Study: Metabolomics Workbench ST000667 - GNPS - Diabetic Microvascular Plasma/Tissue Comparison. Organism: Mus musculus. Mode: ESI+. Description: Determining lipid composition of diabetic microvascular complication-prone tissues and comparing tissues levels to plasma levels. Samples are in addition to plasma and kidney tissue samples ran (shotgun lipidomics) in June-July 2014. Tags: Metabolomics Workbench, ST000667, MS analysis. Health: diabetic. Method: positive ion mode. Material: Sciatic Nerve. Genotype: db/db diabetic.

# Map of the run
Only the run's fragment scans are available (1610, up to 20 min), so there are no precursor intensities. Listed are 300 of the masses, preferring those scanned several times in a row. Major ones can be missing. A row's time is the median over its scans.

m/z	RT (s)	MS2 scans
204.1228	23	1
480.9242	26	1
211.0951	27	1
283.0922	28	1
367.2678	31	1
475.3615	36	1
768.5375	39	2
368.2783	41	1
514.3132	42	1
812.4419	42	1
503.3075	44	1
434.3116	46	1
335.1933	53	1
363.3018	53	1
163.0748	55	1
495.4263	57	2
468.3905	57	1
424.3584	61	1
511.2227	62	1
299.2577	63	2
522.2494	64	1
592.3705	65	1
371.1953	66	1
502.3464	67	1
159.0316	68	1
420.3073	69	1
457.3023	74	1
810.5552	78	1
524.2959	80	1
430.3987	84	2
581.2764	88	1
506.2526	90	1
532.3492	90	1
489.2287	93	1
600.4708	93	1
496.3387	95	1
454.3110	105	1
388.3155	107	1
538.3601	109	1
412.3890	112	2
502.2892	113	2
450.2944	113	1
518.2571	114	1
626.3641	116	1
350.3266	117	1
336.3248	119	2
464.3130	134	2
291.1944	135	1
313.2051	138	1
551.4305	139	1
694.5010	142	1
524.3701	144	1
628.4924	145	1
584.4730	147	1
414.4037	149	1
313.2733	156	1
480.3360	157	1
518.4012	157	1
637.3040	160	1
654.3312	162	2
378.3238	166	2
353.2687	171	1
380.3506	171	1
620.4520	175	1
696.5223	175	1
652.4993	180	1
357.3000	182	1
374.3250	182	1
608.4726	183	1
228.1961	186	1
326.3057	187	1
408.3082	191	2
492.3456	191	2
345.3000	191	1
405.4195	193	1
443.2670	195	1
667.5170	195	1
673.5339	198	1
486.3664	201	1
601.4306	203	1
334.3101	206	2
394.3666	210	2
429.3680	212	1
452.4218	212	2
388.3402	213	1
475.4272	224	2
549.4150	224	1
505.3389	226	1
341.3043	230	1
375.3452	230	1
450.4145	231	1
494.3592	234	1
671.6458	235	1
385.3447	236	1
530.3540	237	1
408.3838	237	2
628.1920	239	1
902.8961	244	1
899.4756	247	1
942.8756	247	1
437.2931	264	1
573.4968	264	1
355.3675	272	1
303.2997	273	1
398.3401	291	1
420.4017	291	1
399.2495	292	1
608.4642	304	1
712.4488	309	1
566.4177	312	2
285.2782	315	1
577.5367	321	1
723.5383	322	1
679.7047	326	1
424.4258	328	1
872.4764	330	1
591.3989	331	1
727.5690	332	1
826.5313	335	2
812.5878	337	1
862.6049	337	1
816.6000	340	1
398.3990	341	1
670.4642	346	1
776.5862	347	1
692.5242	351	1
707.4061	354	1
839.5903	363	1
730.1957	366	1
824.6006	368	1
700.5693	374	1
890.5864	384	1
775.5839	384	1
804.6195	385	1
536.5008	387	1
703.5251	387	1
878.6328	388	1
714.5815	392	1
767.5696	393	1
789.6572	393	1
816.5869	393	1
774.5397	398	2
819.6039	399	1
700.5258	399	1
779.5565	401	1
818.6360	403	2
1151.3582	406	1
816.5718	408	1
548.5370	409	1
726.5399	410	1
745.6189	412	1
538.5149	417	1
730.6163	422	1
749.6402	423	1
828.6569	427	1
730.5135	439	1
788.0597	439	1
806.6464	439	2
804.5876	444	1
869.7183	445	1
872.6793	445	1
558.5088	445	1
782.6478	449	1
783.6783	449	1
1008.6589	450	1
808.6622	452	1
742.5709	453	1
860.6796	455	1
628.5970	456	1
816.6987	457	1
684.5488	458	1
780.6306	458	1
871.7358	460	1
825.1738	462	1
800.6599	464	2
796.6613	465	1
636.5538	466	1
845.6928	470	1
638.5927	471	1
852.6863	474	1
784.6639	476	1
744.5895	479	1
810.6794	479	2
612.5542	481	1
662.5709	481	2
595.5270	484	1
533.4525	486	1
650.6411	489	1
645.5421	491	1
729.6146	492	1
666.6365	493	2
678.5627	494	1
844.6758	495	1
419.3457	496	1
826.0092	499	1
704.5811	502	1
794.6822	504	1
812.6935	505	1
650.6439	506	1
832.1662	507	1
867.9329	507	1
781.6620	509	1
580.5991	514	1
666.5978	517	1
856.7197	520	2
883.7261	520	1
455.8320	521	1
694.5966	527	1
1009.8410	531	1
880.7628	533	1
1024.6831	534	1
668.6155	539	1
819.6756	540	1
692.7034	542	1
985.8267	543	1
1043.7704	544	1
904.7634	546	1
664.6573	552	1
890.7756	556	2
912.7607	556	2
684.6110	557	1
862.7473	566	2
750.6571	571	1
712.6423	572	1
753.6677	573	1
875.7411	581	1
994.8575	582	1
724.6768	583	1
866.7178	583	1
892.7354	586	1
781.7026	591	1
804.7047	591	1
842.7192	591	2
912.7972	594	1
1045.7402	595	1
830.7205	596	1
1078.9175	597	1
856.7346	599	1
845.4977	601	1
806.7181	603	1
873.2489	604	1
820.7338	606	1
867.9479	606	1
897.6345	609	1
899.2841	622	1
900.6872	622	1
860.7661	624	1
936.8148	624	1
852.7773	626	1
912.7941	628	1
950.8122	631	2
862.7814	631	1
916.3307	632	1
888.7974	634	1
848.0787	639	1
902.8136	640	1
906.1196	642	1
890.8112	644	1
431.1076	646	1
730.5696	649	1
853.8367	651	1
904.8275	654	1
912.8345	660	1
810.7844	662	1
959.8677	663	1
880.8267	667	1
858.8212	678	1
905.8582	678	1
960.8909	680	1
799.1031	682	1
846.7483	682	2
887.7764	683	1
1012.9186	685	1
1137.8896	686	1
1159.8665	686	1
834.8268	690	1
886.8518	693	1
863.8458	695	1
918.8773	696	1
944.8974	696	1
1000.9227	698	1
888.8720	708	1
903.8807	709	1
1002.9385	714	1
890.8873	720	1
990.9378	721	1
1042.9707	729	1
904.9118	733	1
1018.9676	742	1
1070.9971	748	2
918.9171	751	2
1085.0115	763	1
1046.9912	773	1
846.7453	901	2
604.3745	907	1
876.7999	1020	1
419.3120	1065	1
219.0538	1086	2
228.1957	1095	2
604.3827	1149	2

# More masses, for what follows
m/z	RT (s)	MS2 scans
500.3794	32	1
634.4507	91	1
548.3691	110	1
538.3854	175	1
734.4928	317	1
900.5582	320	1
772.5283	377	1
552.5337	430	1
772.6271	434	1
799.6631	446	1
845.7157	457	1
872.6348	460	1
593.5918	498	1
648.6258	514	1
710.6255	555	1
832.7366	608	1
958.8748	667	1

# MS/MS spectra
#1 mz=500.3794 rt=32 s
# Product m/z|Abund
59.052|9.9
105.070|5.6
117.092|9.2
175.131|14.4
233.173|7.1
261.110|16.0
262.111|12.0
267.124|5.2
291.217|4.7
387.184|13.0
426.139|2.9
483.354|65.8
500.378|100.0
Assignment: Tentatively PPG (8), CC(O)COC(C)COC(C)COC(C)COC(C)COC(C)COC(C)COC(C)CO (C24H50O9, [M+NH4]+). Likely class: Organooxygen compounds. A better scan would help confirm this.
Possible structures for C24H50O9 [M+NH4]+ (probability): PPG (8), CC(O)COC(C)COC(C)COC(C)COC(C)COC(C)COC(C)COC(C)CO: 0.64; CC(O)COC(C)COC(C)COC(C)COCC(C)OCC(C)OCC(C)OCC(C)O: 0.06; OCCCOCCCOCCCOCCCOCCCOCCCOCCCOCCCO: 0.04; other: 0.26

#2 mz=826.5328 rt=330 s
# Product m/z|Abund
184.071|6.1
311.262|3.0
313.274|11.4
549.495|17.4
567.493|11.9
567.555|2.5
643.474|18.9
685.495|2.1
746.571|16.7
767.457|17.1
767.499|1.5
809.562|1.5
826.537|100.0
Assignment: Likely the lipid PC 38:7 (C46H78NO8P, [M+Na]+).

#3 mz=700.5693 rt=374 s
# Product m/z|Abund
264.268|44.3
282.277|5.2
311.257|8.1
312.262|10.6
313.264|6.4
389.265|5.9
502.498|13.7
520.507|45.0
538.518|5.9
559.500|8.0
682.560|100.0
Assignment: Fragments are those of a hexosylceramide. Mass fits HexCer 18:1;O2/16:0, C40H77NO8, as [M+H]+.

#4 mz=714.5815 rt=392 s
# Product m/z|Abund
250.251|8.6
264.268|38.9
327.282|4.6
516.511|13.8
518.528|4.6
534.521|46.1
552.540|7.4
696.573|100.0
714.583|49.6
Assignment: Fragments are those of a hexosylceramide. Mass fits HexCer 18:1;O2/17:0, C41H79NO8, as [M+H]+.

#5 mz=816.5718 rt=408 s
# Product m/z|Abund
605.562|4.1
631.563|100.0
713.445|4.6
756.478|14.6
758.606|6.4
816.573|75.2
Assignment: PS 38:2, C44H82NO10P, [M+H]+; phosphatidylserine by its class-specific fragments.

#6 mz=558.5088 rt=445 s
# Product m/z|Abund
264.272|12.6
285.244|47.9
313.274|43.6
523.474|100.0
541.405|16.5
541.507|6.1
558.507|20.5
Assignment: Level 3: DG 14:0_16:0 | C33H64O5 | [M+NH4]+. Branching and the place of the chain on the backbone are not determined.

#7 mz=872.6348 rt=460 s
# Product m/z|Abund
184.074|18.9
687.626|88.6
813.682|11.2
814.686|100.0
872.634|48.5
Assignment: phosphatidylserine; PS 42:2; C48H90NO10P; [M+H]+.

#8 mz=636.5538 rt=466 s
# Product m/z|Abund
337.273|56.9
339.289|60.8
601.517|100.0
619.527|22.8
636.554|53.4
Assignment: Level 3: DG 18:1_18:2 | C39H70O5 | [M+NH4]+.

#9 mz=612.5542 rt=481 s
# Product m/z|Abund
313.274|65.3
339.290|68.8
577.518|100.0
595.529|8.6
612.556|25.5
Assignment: [M+NH4]+ of DG 16:0_18:1, C37H70O5 (rule-based lipid annotation). Double-bond positions are not determined.

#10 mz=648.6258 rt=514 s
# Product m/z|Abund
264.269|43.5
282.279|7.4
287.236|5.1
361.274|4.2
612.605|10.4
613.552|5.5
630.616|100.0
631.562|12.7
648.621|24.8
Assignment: Lipid: Cer 18:1;O2/24:1 (C42H81NO3, [M+H]+).

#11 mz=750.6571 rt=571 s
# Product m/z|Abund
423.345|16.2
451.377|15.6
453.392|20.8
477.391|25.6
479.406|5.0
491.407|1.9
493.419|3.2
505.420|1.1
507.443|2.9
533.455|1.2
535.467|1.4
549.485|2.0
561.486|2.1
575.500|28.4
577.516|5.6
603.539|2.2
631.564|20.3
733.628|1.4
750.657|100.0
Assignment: Level 3: TG 43:2 | C46H84O6 | [M+NH4]+.

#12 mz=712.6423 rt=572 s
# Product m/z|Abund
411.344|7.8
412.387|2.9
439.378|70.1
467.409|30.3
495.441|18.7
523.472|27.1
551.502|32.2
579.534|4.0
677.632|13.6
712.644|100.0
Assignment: Level 3: TG 40:0 | C43H82O6 | [M+NH4]+.

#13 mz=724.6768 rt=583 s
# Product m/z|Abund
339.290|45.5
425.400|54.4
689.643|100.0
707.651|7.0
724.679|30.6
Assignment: Lipid: DG 18:1_24:0 (C45H86O5, [M+NH4]+).

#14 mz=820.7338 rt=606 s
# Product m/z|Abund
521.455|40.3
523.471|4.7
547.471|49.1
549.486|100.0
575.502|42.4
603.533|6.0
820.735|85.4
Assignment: triacylglycerol; TG 48:2; C51H94O6; [M+NH4]+.

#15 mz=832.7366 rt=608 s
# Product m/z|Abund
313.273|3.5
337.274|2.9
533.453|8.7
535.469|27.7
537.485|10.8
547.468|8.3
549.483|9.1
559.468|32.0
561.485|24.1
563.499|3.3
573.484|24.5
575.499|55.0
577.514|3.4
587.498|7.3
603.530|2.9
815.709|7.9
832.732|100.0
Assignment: Level 3: TG 49:3 | C52H94O6 | [M+NH4]+. Sum composition; the individual chains are not resolved.

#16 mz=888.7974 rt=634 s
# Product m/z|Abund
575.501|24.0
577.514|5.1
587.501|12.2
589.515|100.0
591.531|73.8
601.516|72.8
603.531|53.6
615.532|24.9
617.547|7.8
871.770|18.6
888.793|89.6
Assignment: Lipid: TG 53:3 (C56H102O6, [M+NH4]+).

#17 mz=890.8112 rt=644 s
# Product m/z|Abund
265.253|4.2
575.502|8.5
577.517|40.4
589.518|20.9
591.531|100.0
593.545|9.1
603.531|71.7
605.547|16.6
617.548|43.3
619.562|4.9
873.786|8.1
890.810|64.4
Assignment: [M+NH4]+ of TG 53:2, C56H104O6 (rule-based lipid annotation).

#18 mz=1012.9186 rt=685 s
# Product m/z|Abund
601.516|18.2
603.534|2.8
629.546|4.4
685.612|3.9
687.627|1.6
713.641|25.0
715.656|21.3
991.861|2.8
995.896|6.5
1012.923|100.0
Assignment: Level 3: TG 62:4 | C65H118O6 | [M+NH4]+.

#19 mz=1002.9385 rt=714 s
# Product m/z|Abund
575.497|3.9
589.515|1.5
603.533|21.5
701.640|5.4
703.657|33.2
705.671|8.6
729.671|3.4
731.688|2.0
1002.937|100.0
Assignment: triacylglycerol; TG 61:2; C64H120O6; [M+NH4]+.

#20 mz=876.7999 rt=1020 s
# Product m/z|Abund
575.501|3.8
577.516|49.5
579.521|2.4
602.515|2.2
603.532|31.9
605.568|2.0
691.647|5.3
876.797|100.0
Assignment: [M+NH4]+ of TG 52:2, C55H102O6 (rule-based lipid annotation).

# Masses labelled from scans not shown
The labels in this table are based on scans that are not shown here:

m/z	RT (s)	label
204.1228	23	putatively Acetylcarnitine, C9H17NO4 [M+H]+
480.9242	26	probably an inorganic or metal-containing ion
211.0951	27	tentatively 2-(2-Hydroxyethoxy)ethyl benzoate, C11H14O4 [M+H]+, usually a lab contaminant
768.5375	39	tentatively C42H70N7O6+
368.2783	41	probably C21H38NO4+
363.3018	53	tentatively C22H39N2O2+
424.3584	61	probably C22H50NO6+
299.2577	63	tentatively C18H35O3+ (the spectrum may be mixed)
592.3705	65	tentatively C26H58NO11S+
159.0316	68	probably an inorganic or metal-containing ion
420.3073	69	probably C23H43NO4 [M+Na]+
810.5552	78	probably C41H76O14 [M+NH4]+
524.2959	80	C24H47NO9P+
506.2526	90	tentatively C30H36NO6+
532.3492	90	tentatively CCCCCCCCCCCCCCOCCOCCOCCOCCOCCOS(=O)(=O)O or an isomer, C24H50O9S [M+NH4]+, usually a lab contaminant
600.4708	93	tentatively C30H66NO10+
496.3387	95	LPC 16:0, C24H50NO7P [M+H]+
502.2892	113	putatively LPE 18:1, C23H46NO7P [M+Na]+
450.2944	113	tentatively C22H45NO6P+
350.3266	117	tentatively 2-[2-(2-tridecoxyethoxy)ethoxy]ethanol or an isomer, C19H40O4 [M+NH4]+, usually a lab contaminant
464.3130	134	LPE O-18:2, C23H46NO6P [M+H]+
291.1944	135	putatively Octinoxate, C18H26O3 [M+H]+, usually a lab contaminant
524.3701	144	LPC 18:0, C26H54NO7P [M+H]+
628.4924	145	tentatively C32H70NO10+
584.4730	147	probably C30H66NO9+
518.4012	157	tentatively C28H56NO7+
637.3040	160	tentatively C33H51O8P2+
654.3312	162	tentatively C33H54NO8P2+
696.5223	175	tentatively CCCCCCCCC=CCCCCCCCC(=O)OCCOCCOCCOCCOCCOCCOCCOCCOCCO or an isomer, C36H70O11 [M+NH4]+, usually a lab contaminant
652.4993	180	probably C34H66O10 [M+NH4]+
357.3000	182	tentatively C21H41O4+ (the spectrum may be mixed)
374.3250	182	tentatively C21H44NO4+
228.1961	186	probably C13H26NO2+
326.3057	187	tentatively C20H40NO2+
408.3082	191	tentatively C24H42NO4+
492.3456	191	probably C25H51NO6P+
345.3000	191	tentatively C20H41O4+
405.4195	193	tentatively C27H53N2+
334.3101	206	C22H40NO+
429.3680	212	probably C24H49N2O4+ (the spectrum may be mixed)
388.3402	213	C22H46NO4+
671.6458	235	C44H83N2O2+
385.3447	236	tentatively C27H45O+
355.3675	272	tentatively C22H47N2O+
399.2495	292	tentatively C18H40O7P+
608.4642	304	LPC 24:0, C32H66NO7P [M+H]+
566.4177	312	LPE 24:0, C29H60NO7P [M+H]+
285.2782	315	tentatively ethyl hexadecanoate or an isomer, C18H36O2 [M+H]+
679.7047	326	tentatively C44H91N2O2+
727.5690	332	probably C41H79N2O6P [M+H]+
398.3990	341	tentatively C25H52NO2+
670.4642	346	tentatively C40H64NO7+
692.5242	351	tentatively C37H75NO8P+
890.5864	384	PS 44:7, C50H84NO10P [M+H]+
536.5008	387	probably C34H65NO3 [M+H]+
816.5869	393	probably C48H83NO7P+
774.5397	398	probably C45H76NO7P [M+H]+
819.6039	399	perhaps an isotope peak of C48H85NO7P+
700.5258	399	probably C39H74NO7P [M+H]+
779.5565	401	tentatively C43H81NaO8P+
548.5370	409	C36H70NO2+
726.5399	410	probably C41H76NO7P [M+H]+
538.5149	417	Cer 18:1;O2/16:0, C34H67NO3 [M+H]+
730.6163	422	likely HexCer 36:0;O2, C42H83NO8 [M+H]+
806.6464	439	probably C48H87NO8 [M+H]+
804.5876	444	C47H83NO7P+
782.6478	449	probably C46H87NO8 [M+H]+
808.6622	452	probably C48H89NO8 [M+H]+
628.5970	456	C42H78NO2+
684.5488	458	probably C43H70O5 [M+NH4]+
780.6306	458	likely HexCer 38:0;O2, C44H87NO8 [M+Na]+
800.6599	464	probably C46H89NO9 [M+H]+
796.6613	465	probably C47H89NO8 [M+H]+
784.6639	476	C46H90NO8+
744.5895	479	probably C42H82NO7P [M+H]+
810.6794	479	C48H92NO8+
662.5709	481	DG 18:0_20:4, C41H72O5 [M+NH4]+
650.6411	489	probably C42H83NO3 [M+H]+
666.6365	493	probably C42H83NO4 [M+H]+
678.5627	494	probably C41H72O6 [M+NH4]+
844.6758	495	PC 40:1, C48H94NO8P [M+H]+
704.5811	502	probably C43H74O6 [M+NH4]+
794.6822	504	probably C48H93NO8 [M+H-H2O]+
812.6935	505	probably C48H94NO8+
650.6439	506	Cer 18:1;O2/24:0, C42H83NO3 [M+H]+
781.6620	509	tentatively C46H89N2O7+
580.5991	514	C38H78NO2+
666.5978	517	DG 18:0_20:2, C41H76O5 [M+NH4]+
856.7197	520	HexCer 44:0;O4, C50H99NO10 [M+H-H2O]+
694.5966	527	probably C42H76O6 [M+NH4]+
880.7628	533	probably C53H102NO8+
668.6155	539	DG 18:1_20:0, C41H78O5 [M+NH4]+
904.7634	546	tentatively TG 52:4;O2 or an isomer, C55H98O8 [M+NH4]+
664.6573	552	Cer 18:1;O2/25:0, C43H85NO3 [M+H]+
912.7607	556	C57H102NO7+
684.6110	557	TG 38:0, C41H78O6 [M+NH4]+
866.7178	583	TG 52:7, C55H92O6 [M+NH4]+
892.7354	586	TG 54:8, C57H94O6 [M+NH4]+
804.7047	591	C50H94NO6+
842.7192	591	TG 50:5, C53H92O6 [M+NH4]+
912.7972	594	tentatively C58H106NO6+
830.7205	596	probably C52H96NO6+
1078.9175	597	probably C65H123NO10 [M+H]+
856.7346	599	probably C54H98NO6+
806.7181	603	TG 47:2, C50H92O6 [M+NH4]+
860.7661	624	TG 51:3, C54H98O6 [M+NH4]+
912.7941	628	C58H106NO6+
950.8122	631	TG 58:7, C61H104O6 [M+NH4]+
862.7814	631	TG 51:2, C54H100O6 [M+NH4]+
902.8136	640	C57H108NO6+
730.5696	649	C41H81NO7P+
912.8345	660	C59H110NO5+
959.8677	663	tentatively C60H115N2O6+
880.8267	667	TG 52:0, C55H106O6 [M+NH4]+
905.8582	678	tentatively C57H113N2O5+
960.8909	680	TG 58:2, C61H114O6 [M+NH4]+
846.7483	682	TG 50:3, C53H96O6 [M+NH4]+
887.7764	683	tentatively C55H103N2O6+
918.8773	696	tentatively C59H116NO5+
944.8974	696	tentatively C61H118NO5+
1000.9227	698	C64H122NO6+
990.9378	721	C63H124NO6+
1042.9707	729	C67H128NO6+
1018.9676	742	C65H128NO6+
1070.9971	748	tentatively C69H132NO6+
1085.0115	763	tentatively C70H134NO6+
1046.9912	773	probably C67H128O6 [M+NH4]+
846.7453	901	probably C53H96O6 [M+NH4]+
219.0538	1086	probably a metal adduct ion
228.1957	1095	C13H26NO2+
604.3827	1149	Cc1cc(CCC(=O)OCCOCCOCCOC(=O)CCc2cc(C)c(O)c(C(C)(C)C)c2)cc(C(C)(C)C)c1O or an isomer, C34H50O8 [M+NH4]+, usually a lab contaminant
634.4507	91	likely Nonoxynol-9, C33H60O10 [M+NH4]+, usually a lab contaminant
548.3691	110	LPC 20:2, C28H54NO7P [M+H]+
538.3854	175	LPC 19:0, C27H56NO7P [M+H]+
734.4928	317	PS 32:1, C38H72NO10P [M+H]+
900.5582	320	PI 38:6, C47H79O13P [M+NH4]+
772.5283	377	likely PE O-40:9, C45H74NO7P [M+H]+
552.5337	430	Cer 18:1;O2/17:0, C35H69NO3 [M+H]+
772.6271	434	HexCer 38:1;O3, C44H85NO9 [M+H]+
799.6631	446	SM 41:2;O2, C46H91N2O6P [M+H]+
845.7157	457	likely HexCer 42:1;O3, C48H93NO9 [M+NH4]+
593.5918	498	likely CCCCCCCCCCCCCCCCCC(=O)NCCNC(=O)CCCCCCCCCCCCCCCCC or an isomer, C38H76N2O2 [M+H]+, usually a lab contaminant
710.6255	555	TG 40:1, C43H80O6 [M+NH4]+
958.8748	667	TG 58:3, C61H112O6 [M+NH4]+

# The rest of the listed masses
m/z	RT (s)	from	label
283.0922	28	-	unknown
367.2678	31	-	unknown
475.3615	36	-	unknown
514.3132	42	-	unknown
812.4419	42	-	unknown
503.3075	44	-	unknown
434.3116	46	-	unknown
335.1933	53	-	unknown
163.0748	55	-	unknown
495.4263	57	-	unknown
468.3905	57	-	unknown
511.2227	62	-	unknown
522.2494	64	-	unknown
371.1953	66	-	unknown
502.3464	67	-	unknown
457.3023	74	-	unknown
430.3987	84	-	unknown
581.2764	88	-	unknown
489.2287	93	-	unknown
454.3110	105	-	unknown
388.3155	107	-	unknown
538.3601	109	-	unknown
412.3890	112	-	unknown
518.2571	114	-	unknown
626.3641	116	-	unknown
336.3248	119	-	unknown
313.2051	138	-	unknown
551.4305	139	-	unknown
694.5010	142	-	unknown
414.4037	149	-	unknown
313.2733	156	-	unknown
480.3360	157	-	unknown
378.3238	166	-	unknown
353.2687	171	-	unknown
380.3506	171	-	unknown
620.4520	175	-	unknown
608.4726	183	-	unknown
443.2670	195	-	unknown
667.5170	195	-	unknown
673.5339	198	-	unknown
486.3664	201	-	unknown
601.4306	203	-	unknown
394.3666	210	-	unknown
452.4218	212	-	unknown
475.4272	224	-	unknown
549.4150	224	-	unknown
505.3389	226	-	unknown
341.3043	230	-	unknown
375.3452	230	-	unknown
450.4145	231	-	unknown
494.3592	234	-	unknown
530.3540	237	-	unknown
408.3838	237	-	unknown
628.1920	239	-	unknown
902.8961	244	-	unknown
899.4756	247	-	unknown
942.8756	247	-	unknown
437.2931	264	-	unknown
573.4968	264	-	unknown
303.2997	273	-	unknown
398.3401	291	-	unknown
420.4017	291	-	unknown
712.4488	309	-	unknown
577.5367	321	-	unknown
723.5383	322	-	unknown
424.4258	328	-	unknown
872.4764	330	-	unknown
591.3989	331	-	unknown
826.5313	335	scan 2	likely PC 38:7, C46H78NO8P [M+Na]+
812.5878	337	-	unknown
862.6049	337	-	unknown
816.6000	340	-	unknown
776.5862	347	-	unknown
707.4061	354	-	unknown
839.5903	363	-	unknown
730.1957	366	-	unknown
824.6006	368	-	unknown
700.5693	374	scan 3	HexCer 18:1;O2/16:0, C40H77NO8 [M+H]+
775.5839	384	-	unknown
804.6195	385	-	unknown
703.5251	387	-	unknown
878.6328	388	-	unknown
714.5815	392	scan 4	HexCer 18:1;O2/17:0, C41H79NO8 [M+H]+
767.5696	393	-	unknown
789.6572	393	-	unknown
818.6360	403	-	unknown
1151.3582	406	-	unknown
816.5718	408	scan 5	PS 38:2, C44H82NO10P [M+H]+
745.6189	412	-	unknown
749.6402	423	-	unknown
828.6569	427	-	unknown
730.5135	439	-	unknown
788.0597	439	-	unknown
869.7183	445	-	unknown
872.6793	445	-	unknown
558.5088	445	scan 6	DG 14:0_16:0, C33H64O5 [M+NH4]+
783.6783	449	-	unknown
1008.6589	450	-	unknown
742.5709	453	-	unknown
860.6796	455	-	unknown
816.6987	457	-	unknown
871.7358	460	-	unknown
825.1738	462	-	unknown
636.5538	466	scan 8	DG 18:1_18:2, C39H70O5 [M+NH4]+
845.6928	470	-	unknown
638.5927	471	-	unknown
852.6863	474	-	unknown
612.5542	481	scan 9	DG 16:0_18:1, C37H70O5 [M+NH4]+
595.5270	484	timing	probably [M+H]+ of the molecule that gives 612.5542 (DG 16:0_18:1)
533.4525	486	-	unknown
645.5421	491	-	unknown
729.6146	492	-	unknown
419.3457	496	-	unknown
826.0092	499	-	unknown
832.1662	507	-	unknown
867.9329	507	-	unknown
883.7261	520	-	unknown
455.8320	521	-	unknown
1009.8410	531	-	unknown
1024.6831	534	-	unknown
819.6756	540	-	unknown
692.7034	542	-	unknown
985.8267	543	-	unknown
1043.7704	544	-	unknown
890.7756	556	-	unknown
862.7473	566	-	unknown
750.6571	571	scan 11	TG 43:2, C46H84O6 [M+NH4]+
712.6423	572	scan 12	TG 40:0, C43H82O6 [M+NH4]+
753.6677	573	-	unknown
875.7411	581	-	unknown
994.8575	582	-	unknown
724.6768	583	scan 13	DG 18:1_24:0, C45H86O5 [M+NH4]+
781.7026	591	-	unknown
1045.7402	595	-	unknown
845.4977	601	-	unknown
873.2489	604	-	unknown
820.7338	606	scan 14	TG 48:2, C51H94O6 [M+NH4]+
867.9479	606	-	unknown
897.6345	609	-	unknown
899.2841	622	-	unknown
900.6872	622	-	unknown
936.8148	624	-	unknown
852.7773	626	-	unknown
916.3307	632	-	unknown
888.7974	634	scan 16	TG 53:3, C56H102O6 [M+NH4]+
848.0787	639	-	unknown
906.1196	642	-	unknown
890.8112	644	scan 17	TG 53:2, C56H104O6 [M+NH4]+
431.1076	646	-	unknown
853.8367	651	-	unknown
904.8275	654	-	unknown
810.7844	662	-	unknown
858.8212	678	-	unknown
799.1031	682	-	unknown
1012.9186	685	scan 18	TG 62:4, C65H118O6 [M+NH4]+
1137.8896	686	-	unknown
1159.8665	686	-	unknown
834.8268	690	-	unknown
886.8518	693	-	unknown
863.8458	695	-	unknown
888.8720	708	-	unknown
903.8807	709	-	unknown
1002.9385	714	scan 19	TG 61:2, C64H120O6 [M+NH4]+
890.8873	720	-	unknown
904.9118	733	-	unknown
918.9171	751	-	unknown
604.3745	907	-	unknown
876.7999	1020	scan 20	TG 52:2, C55H102O6 [M+NH4]+
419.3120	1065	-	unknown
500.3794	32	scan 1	tentatively PPG (8), C24H50O9 [M+NH4]+, usually a lab contaminant
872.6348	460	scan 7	PS 42:2, C48H90NO10P [M+H]+
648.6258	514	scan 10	Cer 18:1;O2/24:1, C42H81NO3 [M+H]+
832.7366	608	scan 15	TG 49:3, C52H94O6 [M+NH4]+

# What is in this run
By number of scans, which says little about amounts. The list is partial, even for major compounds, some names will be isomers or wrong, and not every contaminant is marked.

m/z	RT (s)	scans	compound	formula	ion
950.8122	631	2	TG 58:7	C61H104O6	[M+NH4]+
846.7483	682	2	TG 50:3	C53H96O6	[M+NH4]+
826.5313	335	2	likely PC 38:7	C46H78NO8P	[M+Na]+
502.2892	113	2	putatively LPE 18:1	C23H46NO7P	[M+Na]+
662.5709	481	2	DG 18:0_20:4	C41H72O5	[M+NH4]+
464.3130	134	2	LPE O-18:2	C23H46NO6P	[M+H]+
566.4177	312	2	LPE 24:0	C29H60NO7P	[M+H]+
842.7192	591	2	TG 50:5	C53H92O6	[M+NH4]+
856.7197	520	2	HexCer 44:0;O4	C50H99NO10	[M+H-H2O]+
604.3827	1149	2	Cc1cc(CCC(=O)OCCOCCOCCOC(=O)CCc2cc(C)c(O)c(C(C)(C)C)c2)cc(C(C)(C)C)c1O or an isomer, usually a lab contaminant	C34H50O8	[M+NH4]+
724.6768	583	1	DG 18:1_24:0	C45H86O5	[M+NH4]+
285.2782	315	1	tentatively ethyl hexadecanoate or an isomer	C18H36O2	[M+H]+
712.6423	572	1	TG 40:0	C43H82O6	[M+NH4]+
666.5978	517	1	DG 18:0_20:2	C41H76O5	[M+NH4]+
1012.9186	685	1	TG 62:4	C65H118O6	[M+NH4]+
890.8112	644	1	TG 53:2	C56H104O6	[M+NH4]+
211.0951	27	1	tentatively 2-(2-Hydroxyethoxy)ethyl benzoate, usually a lab contaminant	C11H14O4	[M+H]+
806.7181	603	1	TG 47:2	C50H92O6	[M+NH4]+
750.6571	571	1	TG 43:2	C46H84O6	[M+NH4]+
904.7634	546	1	tentatively TG 52:4;O2 or an isomer	C55H98O8	[M+NH4]+
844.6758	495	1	PC 40:1	C48H94NO8P	[M+H]+
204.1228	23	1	putatively Acetylcarnitine	C9H17NO4	[M+H]+
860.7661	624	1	TG 51:3	C54H98O6	[M+NH4]+
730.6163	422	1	likely HexCer 36:0;O2	C42H83NO8	[M+H]+
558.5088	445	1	DG 14:0_16:0	C33H64O5	[M+NH4]+
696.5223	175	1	tentatively CCCCCCCCC=CCCCCCCCC(=O)OCCOCCOCCOCCOCCOCCOCCOCCOCCO or an isomer, usually a lab contaminant	C36H70O11	[M+NH4]+
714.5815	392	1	HexCer 18:1;O2/17:0	C41H79NO8	[M+H]+
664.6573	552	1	Cer 18:1;O2/25:0	C43H85NO3	[M+H]+
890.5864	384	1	PS 44:7	C50H84NO10P	[M+H]+
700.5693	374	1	HexCer 18:1;O2/16:0	C40H77NO8	[M+H]+
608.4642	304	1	LPC 24:0	C32H66NO7P	[M+H]+
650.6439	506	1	Cer 18:1;O2/24:0	C42H83NO3	[M+H]+
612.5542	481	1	DG 16:0_18:1	C37H70O5	[M+NH4]+
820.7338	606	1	TG 48:2	C51H94O6	[M+NH4]+
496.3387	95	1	LPC 16:0	C24H50NO7P	[M+H]+
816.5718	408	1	PS 38:2	C44H82NO10P	[M+H]+
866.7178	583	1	TG 52:7	C55H92O6	[M+NH4]+
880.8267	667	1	TG 52:0	C55H106O6	[M+NH4]+
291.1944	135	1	putatively Octinoxate, usually a lab contaminant	C18H26O3	[M+H]+
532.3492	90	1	tentatively CCCCCCCCCCCCCCOCCOCCOCCOCCOCCOS(=O)(=O)O or an isomer, usually a lab contaminant	C24H50O9S	[M+NH4]+
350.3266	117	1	tentatively 2-[2-(2-tridecoxyethoxy)ethoxy]ethanol or an isomer, usually a lab contaminant	C19H40O4	[M+NH4]+
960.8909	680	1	TG 58:2	C61H114O6	[M+NH4]+
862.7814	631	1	TG 51:2	C54H100O6	[M+NH4]+
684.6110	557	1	TG 38:0	C41H78O6	[M+NH4]+
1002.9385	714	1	TG 61:2	C64H120O6	[M+NH4]+
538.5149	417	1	Cer 18:1;O2/16:0	C34H67NO3	[M+H]+
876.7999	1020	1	TG 52:2	C55H102O6	[M+NH4]+
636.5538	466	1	DG 18:1_18:2	C39H70O5	[M+NH4]+
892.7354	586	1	TG 54:8	C57H94O6	[M+NH4]+
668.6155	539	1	DG 18:1_20:0	C41H78O5	[M+NH4]+
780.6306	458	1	likely HexCer 38:0;O2	C44H87NO8	[M+Na]+
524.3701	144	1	LPC 18:0	C26H54NO7P	[M+H]+
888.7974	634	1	TG 53:3	C56H102O6	[M+NH4]+
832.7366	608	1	TG 49:3	C52H94O6	[M+NH4]+
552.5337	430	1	Cer 18:1;O2/17:0	C35H69NO3	[M+H]+
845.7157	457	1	likely HexCer 42:1;O3	C48H93NO9	[M+NH4]+
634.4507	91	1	likely Nonoxynol-9, usually a lab contaminant	C33H60O10	[M+NH4]+
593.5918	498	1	likely CCCCCCCCCCCCCCCCCC(=O)NCCNC(=O)CCCCCCCCCCCCCCCCC or an isomer, usually a lab contaminant	C38H76N2O2	[M+H]+
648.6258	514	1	Cer 18:1;O2/24:1	C42H81NO3	[M+H]+
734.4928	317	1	PS 32:1	C38H72NO10P	[M+H]+
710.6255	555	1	TG 40:1	C43H80O6	[M+NH4]+
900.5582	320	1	PI 38:6	C47H79O13P	[M+NH4]+
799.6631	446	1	SM 41:2;O2	C46H91N2O6P	[M+H]+
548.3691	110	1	LPC 20:2	C28H54NO7P	[M+H]+
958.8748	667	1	TG 58:3	C61H112O6	[M+NH4]+
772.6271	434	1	HexCer 38:1;O3	C44H85NO9	[M+H]+
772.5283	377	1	likely PE O-40:9	C45H74NO7P	[M+H]+
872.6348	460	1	PS 42:2	C48H90NO10P	[M+H]+
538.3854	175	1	LPC 19:0	C27H56NO7P	[M+H]+
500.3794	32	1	tentatively PPG (8), usually a lab contaminant	C24H50O9	[M+NH4]+